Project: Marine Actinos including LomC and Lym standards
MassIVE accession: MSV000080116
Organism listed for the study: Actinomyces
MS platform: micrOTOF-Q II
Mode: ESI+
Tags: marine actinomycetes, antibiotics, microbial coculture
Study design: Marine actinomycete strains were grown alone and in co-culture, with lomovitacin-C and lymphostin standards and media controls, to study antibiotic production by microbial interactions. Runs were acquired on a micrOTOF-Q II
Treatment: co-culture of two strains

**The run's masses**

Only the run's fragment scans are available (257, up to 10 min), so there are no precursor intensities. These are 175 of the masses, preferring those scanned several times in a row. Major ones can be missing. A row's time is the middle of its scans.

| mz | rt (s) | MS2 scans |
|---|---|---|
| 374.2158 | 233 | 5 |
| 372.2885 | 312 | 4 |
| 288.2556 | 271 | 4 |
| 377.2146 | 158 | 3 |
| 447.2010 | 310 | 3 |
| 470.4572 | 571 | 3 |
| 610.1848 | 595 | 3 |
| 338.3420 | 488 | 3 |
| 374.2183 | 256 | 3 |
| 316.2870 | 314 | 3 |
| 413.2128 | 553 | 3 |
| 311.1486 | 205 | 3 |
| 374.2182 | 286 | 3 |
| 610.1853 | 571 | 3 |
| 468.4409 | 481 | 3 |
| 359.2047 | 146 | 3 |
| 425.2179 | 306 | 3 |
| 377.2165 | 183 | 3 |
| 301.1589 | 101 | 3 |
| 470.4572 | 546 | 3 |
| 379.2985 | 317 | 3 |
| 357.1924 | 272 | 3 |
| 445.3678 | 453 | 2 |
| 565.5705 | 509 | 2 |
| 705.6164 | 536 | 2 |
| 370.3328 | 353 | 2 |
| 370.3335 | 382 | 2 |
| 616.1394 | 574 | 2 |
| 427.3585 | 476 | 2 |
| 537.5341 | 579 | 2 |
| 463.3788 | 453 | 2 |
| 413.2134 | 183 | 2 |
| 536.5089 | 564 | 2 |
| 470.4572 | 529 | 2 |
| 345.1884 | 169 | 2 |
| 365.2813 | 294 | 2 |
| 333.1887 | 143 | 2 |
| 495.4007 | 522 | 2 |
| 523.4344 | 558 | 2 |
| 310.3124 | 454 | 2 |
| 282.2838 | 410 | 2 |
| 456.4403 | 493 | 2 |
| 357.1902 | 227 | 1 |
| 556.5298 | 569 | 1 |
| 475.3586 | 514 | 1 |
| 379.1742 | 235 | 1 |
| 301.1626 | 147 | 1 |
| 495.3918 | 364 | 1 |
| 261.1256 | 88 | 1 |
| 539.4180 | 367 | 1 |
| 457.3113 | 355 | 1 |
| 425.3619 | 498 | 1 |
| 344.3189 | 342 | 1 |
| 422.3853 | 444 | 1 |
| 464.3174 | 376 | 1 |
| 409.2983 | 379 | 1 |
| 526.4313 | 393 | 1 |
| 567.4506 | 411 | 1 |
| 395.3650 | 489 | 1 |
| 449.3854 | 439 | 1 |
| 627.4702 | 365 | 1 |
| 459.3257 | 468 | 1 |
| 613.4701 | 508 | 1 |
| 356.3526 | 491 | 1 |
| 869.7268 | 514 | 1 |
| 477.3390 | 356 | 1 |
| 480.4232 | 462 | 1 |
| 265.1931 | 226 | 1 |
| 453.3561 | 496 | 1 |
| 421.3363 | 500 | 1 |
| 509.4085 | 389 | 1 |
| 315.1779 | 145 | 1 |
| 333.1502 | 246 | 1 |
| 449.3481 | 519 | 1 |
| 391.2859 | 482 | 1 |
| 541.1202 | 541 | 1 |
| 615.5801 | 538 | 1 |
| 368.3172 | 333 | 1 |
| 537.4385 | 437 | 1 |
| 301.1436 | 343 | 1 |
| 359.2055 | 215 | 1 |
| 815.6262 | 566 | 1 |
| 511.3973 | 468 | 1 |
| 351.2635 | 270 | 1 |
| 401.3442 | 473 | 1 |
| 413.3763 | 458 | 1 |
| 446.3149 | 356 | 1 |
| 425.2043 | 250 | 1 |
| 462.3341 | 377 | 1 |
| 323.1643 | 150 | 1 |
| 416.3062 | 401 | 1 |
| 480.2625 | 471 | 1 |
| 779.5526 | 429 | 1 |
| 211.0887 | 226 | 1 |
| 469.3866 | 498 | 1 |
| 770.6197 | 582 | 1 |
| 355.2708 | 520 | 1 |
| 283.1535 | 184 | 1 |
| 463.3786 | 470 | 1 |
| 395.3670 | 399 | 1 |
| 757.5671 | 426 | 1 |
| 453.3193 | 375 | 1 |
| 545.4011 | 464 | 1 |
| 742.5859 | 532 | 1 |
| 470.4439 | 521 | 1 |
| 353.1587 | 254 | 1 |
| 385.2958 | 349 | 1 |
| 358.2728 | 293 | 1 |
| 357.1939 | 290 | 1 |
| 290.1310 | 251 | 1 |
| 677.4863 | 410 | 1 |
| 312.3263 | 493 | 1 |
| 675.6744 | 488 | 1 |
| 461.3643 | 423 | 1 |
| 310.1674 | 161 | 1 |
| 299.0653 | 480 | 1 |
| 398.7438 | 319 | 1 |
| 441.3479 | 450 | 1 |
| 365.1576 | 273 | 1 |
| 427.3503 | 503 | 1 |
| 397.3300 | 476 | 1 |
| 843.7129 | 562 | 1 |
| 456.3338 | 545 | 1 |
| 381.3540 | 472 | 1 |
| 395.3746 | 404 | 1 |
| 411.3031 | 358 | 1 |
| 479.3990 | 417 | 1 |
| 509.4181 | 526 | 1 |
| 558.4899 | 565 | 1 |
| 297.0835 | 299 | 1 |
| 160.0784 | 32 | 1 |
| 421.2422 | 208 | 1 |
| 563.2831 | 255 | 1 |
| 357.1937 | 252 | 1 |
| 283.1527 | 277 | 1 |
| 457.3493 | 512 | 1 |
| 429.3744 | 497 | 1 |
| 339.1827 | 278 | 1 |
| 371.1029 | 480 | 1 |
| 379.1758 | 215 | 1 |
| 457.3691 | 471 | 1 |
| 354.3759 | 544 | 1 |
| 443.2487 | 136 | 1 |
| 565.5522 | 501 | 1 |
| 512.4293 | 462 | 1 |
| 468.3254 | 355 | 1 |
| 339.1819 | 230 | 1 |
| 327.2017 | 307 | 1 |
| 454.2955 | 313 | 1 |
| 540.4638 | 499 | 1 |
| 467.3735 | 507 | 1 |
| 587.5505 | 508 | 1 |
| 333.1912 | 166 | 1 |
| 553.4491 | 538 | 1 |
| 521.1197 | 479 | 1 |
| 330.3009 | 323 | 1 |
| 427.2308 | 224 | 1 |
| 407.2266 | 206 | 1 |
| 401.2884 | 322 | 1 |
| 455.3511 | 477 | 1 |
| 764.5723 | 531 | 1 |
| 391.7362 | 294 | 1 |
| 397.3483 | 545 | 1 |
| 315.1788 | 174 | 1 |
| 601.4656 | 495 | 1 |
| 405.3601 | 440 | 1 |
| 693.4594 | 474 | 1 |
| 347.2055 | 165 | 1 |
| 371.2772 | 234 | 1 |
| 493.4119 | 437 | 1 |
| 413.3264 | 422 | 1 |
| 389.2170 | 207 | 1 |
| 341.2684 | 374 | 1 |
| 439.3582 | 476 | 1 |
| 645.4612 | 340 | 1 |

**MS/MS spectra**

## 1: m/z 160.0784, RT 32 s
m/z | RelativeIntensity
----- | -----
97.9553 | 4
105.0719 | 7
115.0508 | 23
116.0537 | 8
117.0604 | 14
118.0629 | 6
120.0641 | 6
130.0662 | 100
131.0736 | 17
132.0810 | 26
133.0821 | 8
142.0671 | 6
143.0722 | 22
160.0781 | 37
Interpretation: Tentatively quinolin-4-ylmethanol, OCc1ccnc2ccccc12 (C10H9NO, [M+H]+). (p = 0.59).
Chance of each structure for C10H9NO [M+H]+: quinolin-4-ylmethanol, OCc1ccnc2ccccc12, p=0.59; other, p=0.41
Peak formulas, by exact mass: 142.0671 C10H8N+; 132.0810 C9H10N+; 130.0662 C9H8N+; 105.0719 C8H9+

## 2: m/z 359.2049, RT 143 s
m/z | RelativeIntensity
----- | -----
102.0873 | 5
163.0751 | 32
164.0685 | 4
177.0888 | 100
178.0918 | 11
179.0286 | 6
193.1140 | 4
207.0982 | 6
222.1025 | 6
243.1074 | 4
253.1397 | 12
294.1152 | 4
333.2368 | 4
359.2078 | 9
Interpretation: [M+H-H2O]+ of C14H28N6O6; probably COCN(CO)c1nc(N(COC)COC)nc(N(COC)COC)n1 or a near isomer. (p = 0.75).
Chance of each structure for C14H28N6O6 [M+H-H2O]+: COCN(CO)c1nc(N(COC)COC)nc(N(COC)COC)n1, p=0.43; other, p=0.57
Peak formulas, by exact mass: 359.2078 C14H27N6O5+ precursor; 253.1397 C10H17N6O2+; 207.0982 C7H15N2O5+; 163.0751 C10H11O2+

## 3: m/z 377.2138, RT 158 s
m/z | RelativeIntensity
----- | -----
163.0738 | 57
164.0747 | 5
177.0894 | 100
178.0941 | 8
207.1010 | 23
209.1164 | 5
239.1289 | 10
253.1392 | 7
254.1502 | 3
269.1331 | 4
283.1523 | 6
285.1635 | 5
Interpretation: Level 3: C14H28N6O6 | [M+H]+ | COCN(CO)c1nc(N(COC)COC)nc(N(COC)COC)n1 or isomer.
Peak formulas, by exact mass: 283.1523 C11H19N6O3+; 253.1392 C9H21N2O6+

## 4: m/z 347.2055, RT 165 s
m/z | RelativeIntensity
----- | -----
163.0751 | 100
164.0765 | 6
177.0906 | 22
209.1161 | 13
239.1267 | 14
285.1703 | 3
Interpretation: Tentatively COCNc1nc(N(COC)COC)nc(N(COC)COC)n1 (C13H26N6O5, [M+H]+). (p = 0.69).
Chance of each structure for C13H26N6O5 [M+H]+: COCNc1nc(N(COC)COC)nc(N(COC)COC)n1, p=0.69; other, p=0.31

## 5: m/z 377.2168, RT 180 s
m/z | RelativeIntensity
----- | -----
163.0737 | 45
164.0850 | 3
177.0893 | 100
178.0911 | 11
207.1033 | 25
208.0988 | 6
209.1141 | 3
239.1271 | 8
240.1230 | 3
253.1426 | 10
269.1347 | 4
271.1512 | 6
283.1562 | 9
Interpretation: Level 3: C14H28N6O6 | [M+H]+ | COCN(COC)c1nc(N(CO)COC)nc(N(COC)COC)n1 or isomer

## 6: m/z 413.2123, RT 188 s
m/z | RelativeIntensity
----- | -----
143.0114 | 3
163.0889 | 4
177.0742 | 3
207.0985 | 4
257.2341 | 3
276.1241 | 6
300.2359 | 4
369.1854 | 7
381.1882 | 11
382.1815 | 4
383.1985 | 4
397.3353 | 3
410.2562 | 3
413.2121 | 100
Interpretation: Tentatively Hexa(methoxymethyl)melamine, COCN(COC)c1nc(N(COC)COC)nc(N(COC)COC)n1 (C15H30N6O6, [M+Na]+). This ion alone may not settle the call. (p = 0.66).
Peak formulas, by exact mass: 413.2121 C15H30N6NaO6+ precursor; 383.1985 C14H28N6NaO5+; 381.1882 C14H26N6NaO5+; 257.2341 C13H29N4O+

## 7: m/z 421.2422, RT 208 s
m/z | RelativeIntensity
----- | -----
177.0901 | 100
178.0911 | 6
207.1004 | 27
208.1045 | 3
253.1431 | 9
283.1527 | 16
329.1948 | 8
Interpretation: [M+H]+ of C16H32N6O7, probably COCOCN(COC)c1nc(N(COC)COC)nc(N(COC)COC)n1. (p = 0.75). Likely class: Organonitrogen compounds.
Chance of each structure for C16H32N6O7 [M+H]+: COCOCN(COC)c1nc(N(COC)COC)nc(N(COC)COC)n1, p=0.75; other, p=0.25
Peak formulas, by exact mass: 329.1948 C13H25N6O4+

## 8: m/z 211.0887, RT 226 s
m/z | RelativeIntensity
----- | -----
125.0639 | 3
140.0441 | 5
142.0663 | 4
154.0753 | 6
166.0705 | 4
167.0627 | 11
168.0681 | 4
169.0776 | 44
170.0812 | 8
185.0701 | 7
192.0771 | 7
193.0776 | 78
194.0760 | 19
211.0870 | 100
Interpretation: 1-acetyl beta carboline, CC(=O)c1nccc2c1[nH]c1ccccc12; C13H10N2O, [M+H]+. No standard was run. (p = 0.92).
Chance of each structure for C13H10N2O [M+H]+: 1-acetyl beta carboline, CC(=O)c1nccc2c1[nH]c1ccccc12, p=0.92; other, p=0.08
Peak formulas, by exact mass: 211.0870 C13H11N2O+ precursor; 193.0776 C13H9N2+; 185.0701 C11H9N2O+; 169.0776 C11H9N2+; 142.0663 C10H8N+

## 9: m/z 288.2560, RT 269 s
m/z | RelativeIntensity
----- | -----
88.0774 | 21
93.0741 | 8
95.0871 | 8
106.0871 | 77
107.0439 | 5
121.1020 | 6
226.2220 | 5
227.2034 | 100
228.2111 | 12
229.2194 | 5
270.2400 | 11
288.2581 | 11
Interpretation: C16H33NO3, [M+H]+: Lauryl diethanolamide or an isomer (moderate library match). CCCCCCCCCCCC(=O)N(CCO)CCO Chain isomers are possible.
Peak formulas, by exact mass: 270.2400 C16H32NO2+; 227.2034 C14H27O2+; 106.0871 C4H12NO2+; 95.0871 C7H11+; 88.0774 C4H10NO+

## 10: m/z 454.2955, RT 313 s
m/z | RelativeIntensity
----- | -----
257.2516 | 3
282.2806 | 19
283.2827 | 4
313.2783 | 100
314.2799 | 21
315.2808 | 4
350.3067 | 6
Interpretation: Lipid: LPE 16:0 (C21H44NO7P, [M+H]+).
Peak formulas, by exact mass: 282.2806 C18H36NO+

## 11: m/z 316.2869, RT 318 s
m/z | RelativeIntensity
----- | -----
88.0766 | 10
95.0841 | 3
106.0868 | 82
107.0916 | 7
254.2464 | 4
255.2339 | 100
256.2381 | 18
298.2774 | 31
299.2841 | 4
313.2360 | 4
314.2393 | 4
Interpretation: [M+H]+ of C18H37NO3; probably N,N-bis(2-hydroxyethyl)tetradecanamide, CCCCCCCCCCCCCC(=O)N(CCO)CCO or a near isomer. (p = 0.74).
Peak formulas, by exact mass: 298.2774 C18H36NO2+; 255.2339 C16H31O2+; 106.0868 C4H12NO2+; 88.0766 C4H10NO+

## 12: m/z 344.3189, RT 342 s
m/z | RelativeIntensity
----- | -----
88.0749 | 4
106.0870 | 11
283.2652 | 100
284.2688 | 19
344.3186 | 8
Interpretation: [M+H]+ of C20H41NO3; a weak lead is N,N-bis(2-hydroxyethyl)hexadecanamide, CCCCCCCCCCCCCCCC(=O)N(CCO)CCO or something close to it. (p = 0.51).
Chance of each structure for C20H41NO3 [M+H]+: N,N-bis(2-hydroxyethyl)hexadecanamide, CCCCCCCCCCCCCCCC(=O)N(CCO)CCO, p=0.23; 2-(2-hydroxyethylamino)ethyl hexadecanoate, CCCCCCCCCCCCCCCC(=O)OCCNCCO (in silico), p=0.05; other, p=0.72
Peak formulas, by exact mass: 344.3186 C20H42NO3+ precursor; 283.2652 C18H35O2+; 106.0870 C4H12NO2+

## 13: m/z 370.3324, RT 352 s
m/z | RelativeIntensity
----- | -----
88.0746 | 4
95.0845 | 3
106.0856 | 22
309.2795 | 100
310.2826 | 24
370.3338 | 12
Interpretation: A weak lead: FA 18:1 amide of diethanolamine, C22H43NO3, [M+H]+. (p = 0.66).
Peak formulas, by exact mass: 370.3338 C22H44NO3+ precursor; 309.2795 C20H37O2+; 106.0856 C4H12NO2+; 88.0746 C4H10NO+

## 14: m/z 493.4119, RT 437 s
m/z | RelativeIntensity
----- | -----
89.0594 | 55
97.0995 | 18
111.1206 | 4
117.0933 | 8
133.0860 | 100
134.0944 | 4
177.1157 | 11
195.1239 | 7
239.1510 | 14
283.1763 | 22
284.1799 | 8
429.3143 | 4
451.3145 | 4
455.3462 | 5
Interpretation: [M+H]+ of C27H56O7; a weak lead is CCCCCCCCCCCCCCCOCCOCCOCCOCCOCCOCCO or something close to it. (p = 0.50).
Peak formulas, by exact mass: 283.1763 C12H27O7+; 239.1510 C10H23O6+; 195.1239 C8H19O5+; 97.0995 C7H13+

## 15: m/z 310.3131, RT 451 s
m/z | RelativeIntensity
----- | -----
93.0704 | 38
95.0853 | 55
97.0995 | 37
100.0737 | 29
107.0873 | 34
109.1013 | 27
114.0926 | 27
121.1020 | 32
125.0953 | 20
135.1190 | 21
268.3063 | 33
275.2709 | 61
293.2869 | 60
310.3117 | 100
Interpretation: Likely the lipid FA 20:1 amide (C20H39NO, [M+H]+). (p = 0.75).
Peak formulas, by exact mass: 310.3117 C20H40NO+ precursor; 293.2869 C20H37O+; 275.2709 C20H35+; 125.0953 C8H13O+; 121.1020 C9H13+; 114.0926 C6H12NO+; 109.1013 C8H13+; 107.0873 C8H11+; 97.0995 C7H13+; 95.0853 C7H11+; 93.0704 C7H9+

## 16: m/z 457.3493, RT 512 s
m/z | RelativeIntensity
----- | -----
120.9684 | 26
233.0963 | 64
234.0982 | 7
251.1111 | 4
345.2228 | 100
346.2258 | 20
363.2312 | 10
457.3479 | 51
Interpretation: [M+Na]+ of C24H51O4P, probably Tris(2-ethylhexyl)phosphate, CCCCC(CC)COP(=O)(OCC(CC)CCCC)OCC(CC)CCCC.

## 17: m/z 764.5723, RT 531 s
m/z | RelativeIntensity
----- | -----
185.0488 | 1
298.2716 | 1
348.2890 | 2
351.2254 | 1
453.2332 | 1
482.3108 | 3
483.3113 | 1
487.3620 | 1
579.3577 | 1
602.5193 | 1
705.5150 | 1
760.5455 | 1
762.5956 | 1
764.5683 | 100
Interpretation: A weak lead: HexCer 36:2;O3, C42H79NO9, [M+Na]+. This ion alone may not settle the call. (p = 0.69).
Peak formulas, by exact mass: 764.5683 C42H79NNaO9+ precursor; 579.3577 C30H52NaO9+; 298.2716 C18H36NO2+

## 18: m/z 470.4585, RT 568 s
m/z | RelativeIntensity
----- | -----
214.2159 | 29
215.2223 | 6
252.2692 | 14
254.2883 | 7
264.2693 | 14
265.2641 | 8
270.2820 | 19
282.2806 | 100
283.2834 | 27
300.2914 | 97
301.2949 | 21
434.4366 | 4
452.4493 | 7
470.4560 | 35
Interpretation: Best formula C29H59NO3 as [M+H]+; not identified further.
Peak formulas, by exact mass: 470.4560 C29H60NO3+ precursor; 452.4493 C29H58NO2+; 300.2914 C18H38NO2+; 282.2806 C18H36NO+; 270.2820 C17H36NO+; 252.2692 C17H34N+; 214.2159 C13H28NO+

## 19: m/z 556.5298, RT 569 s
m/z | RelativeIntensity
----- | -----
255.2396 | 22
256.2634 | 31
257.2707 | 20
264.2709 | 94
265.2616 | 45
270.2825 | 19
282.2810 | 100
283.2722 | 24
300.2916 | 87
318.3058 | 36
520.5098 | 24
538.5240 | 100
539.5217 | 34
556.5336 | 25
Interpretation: Likely the lipid Cer 34:0;O3 (C34H69NO4, [M+H]+). (p = 0.77).
Peak formulas, by exact mass: 556.5336 C34H70NO4+ precursor; 538.5240 C34H68NO3+; 520.5098 C34H66NO2+; 300.2916 C18H38NO2+; 282.2810 C18H36NO+; 270.2825 C17H36NO+; 264.2709 C18H34N+; 256.2634 C16H34NO+

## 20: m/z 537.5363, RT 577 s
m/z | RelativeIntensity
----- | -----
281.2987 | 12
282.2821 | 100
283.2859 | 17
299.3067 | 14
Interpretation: [M+H]+ of C34H68N2O2; a weak lead is N-[2-(hexadecanoylamino)ethyl]hexadecanamide, CCCCCCCCCCCCCCCC(=O)NCCNC(=O)CCCCCCCCCCCCCCC or something close to it. (p = 0.68).
Peak formulas, by exact mass: 299.3067 C18H39N2O+; 282.2821 C18H36NO+; 281.2987 C18H37N2+

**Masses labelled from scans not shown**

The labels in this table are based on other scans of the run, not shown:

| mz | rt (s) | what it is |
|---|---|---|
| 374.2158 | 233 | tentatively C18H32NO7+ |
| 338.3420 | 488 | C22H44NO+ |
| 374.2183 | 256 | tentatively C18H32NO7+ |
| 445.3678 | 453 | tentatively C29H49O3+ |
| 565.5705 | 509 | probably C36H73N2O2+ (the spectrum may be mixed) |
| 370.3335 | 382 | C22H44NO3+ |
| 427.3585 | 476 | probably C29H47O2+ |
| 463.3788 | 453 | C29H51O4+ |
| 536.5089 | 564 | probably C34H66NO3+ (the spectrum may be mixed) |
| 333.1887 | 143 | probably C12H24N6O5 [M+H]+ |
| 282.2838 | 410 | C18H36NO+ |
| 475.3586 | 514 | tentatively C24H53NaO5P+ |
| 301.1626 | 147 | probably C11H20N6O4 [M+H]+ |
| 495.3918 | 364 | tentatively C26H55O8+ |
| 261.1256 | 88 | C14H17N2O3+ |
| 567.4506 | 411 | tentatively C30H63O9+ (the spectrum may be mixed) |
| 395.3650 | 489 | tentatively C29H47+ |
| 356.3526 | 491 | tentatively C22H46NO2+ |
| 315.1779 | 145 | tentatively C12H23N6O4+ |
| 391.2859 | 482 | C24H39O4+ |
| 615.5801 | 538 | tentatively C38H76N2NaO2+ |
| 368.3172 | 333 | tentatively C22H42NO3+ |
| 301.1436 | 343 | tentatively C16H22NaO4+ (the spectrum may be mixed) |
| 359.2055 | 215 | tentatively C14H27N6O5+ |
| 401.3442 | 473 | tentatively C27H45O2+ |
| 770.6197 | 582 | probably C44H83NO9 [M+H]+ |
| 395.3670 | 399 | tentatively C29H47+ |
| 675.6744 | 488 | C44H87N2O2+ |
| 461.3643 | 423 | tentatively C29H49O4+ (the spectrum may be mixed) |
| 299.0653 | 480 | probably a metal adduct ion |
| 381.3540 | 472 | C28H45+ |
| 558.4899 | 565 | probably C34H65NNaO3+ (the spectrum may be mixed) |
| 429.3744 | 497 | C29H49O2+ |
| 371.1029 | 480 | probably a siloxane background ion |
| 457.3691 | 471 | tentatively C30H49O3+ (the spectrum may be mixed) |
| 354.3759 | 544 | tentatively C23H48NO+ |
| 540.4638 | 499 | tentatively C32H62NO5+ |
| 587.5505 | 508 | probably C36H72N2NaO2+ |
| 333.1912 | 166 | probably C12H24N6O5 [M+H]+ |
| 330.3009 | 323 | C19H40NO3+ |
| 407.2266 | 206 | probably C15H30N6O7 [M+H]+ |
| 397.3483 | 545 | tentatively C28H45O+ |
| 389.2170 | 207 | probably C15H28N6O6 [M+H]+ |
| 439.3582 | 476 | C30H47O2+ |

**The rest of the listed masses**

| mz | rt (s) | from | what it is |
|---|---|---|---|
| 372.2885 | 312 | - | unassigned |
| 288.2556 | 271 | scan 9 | tentatively Lauryl diethanolamide or an isomer, C16H33NO3 [M+H]+, usually a lab contaminant |
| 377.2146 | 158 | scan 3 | tentatively COCN(CO)c1nc(N(COC)COC)nc(N(COC)COC)n1 or an isomer, C14H28N6O6 [M+H]+, usually a lab contaminant |
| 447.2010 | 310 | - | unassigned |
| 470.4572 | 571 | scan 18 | probably C29H59NO3 [M+H]+ |
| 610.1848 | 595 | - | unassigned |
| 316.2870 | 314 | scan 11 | likely N,N-bis(2-hydroxyethyl)tetradecanamide or an isomer, C18H37NO3 [M+H]+, usually a lab contaminant |
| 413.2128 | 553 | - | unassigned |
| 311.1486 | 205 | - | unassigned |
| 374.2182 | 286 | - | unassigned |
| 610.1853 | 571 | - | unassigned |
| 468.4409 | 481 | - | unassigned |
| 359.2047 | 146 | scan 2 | likely COCN(CO)c1nc(N(COC)COC)nc(N(COC)COC)n1 or an isomer, C14H28N6O6 [M+H-H2O]+, usually a lab contaminant |
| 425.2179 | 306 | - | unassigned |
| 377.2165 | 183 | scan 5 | tentatively COCN(CO)c1nc(N(COC)COC)nc(N(COC)COC)n1 or an isomer, C14H28N6O6 [M+H]+, usually a lab contaminant |
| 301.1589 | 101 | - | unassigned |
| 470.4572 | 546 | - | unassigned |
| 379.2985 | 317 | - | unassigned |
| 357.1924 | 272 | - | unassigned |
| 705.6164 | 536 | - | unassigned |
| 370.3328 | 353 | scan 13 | tentatively FA 18:1 amide of diethanolamine, C22H43NO3 [M+H]+, usually a lab contaminant |
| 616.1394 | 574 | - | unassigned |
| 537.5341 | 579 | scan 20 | tentatively N-[2-(hexadecanoylamino)ethyl]hexadecanamide or an isomer, C34H68N2O2 [M+H]+, usually a lab contaminant |
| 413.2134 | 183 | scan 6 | tentatively Hexa(methoxymethyl)melamine, C15H30N6O6 [M+Na]+, usually a lab contaminant |
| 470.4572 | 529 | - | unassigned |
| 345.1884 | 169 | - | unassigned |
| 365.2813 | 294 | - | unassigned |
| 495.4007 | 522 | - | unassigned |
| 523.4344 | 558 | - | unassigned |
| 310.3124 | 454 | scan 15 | likely FA 20:1 amide, C20H39NO [M+H]+ |
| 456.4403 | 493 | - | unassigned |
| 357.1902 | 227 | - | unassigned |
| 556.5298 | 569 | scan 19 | likely Cer 34:0;O3, C34H69NO4 [M+H]+ |
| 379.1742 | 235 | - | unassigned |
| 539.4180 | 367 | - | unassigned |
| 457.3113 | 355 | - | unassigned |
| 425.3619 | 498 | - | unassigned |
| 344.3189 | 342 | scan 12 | tentatively N,N-bis(2-hydroxyethyl)hexadecanamide or an isomer, C20H41NO3 [M+H]+, usually a lab contaminant |
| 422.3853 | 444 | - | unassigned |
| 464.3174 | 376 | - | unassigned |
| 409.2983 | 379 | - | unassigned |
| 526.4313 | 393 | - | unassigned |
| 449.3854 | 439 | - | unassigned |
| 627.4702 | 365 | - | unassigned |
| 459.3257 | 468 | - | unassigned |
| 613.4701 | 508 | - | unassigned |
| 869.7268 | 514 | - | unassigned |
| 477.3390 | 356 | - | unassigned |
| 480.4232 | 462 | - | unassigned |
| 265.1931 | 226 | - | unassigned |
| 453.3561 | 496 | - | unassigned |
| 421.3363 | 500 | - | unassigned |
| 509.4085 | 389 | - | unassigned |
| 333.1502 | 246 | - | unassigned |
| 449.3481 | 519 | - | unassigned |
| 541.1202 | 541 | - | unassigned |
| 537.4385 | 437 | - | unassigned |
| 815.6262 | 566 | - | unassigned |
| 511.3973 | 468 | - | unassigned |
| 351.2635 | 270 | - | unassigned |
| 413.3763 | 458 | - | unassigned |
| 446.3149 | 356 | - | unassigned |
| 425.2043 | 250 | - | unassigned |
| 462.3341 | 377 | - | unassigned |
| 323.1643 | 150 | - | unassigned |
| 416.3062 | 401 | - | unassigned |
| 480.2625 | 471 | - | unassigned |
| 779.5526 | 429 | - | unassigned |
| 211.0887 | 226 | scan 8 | 1-acetyl beta carboline, C13H10N2O [M+H]+ |
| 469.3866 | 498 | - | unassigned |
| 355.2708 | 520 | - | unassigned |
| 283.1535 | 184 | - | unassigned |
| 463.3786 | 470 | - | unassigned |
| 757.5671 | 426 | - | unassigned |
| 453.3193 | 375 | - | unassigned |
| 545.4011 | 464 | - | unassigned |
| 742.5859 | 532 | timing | probably [M+H]+ of the molecule that gives 764.5723 (tentatively HexCer 36:2;O3) |
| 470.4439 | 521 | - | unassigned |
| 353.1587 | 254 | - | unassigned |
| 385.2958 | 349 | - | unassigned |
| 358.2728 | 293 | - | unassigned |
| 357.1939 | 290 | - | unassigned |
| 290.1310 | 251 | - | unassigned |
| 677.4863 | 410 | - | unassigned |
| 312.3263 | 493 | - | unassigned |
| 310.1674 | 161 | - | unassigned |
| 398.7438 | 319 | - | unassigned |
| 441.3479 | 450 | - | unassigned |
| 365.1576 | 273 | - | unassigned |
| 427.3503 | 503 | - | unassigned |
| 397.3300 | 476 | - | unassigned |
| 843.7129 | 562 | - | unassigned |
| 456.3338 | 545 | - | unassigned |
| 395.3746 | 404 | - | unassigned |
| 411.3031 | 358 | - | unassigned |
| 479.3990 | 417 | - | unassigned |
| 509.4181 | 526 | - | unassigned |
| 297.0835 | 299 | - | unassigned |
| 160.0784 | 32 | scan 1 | tentatively quinolin-4-ylmethanol, C10H9NO [M+H]+ |
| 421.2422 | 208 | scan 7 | likely COCOCN(COC)c1nc(N(COC)COC)nc(N(COC)COC)n1, C16H32N6O7 [M+H]+, usually a lab contaminant |
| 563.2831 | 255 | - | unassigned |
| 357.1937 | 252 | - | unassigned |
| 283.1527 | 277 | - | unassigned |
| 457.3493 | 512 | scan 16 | likely Tris(2-ethylhexyl)phosphate, C24H51O4P [M+Na]+, usually a lab contaminant |
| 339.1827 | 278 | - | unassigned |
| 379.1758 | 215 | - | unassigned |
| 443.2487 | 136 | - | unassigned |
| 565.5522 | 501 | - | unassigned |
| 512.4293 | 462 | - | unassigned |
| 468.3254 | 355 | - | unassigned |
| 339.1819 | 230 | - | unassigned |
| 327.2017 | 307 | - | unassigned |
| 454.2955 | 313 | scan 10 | LPE 16:0, C21H44NO7P [M+H]+ |
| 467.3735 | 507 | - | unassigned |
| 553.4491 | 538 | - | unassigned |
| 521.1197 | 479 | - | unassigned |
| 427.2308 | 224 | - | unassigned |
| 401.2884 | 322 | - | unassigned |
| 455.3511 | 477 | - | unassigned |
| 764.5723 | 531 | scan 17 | tentatively HexCer 36:2;O3, C42H79NO9 [M+Na]+ |
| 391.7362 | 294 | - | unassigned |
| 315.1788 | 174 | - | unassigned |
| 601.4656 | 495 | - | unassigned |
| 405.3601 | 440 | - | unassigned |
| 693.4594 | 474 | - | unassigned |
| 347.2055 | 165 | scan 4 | tentatively COCNc1nc(N(COC)COC)nc(N(COC)COC)n1, C13H26N6O5 [M+H]+, usually a lab contaminant |
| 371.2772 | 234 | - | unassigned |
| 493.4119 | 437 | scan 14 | tentatively CCCCCCCCCCCCCCCOCCOCCOCCOCCOCCOCCO or an isomer, C27H56O7 [M+H]+, usually a lab contaminant |
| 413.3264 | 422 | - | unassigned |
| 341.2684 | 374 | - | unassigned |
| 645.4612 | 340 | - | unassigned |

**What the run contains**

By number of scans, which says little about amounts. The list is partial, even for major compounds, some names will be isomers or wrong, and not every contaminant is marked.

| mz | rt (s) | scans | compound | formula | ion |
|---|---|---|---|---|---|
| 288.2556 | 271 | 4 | tentatively Lauryl diethanolamide or an isomer, usually a lab contaminant | C16H33NO3 | [M+H]+ |
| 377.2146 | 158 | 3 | tentatively COCN(CO)c1nc(N(COC)COC)nc(N(COC)COC)n1 or an isomer, usually a lab contaminant | C14H28N6O6 | [M+H]+ |
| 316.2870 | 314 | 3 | likely N,N-bis(2-hydroxyethyl)tetradecanamide or an isomer, usually a lab contaminant | C18H37NO3 | [M+H]+ |
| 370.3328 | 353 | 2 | tentatively FA 18:1 amide of diethanolamine, usually a lab contaminant | C22H43NO3 | [M+H]+ |
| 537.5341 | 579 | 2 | tentatively N-[2-(hexadecanoylamino)ethyl]hexadecanamide or an isomer, usually a lab contaminant | C34H68N2O2 | [M+H]+ |
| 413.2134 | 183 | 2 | tentatively Hexa(methoxymethyl)melamine, usually a lab contaminant | C15H30N6O6 | [M+Na]+ |
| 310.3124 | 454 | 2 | likely FA 20:1 amide | C20H39NO | [M+H]+ |
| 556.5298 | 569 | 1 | likely Cer 34:0;O3 | C34H69NO4 | [M+H]+ |
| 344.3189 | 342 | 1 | tentatively N,N-bis(2-hydroxyethyl)hexadecanamide or an isomer, usually a lab contaminant | C20H41NO3 | [M+H]+ |
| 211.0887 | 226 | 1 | 1-acetyl beta carboline | C13H10N2O | [M+H]+ |
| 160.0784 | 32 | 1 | tentatively quinolin-4-ylmethanol | C10H9NO | [M+H]+ |
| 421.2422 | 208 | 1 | likely COCOCN(COC)c1nc(N(COC)COC)nc(N(COC)COC)n1, usually a lab contaminant | C16H32N6O7 | [M+H]+ |
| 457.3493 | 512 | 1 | likely Tris(2-ethylhexyl)phosphate, usually a lab contaminant | C24H51O4P | [M+Na]+ |
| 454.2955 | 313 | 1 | LPE 16:0 | C21H44NO7P | [M+H]+ |
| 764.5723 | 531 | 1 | tentatively HexCer 36:2;O3 | C42H79NO9 | [M+Na]+ |
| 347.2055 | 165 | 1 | tentatively COCNc1nc(N(COC)COC)nc(N(COC)COC)n1, usually a lab contaminant | C13H26N6O5 | [M+H]+ |
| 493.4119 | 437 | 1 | tentatively CCCCCCCCCCCCCCCOCCOCCOCCOCCOCCOCCO or an isomer, usually a lab contaminant | C27H56O7 | [M+H]+ |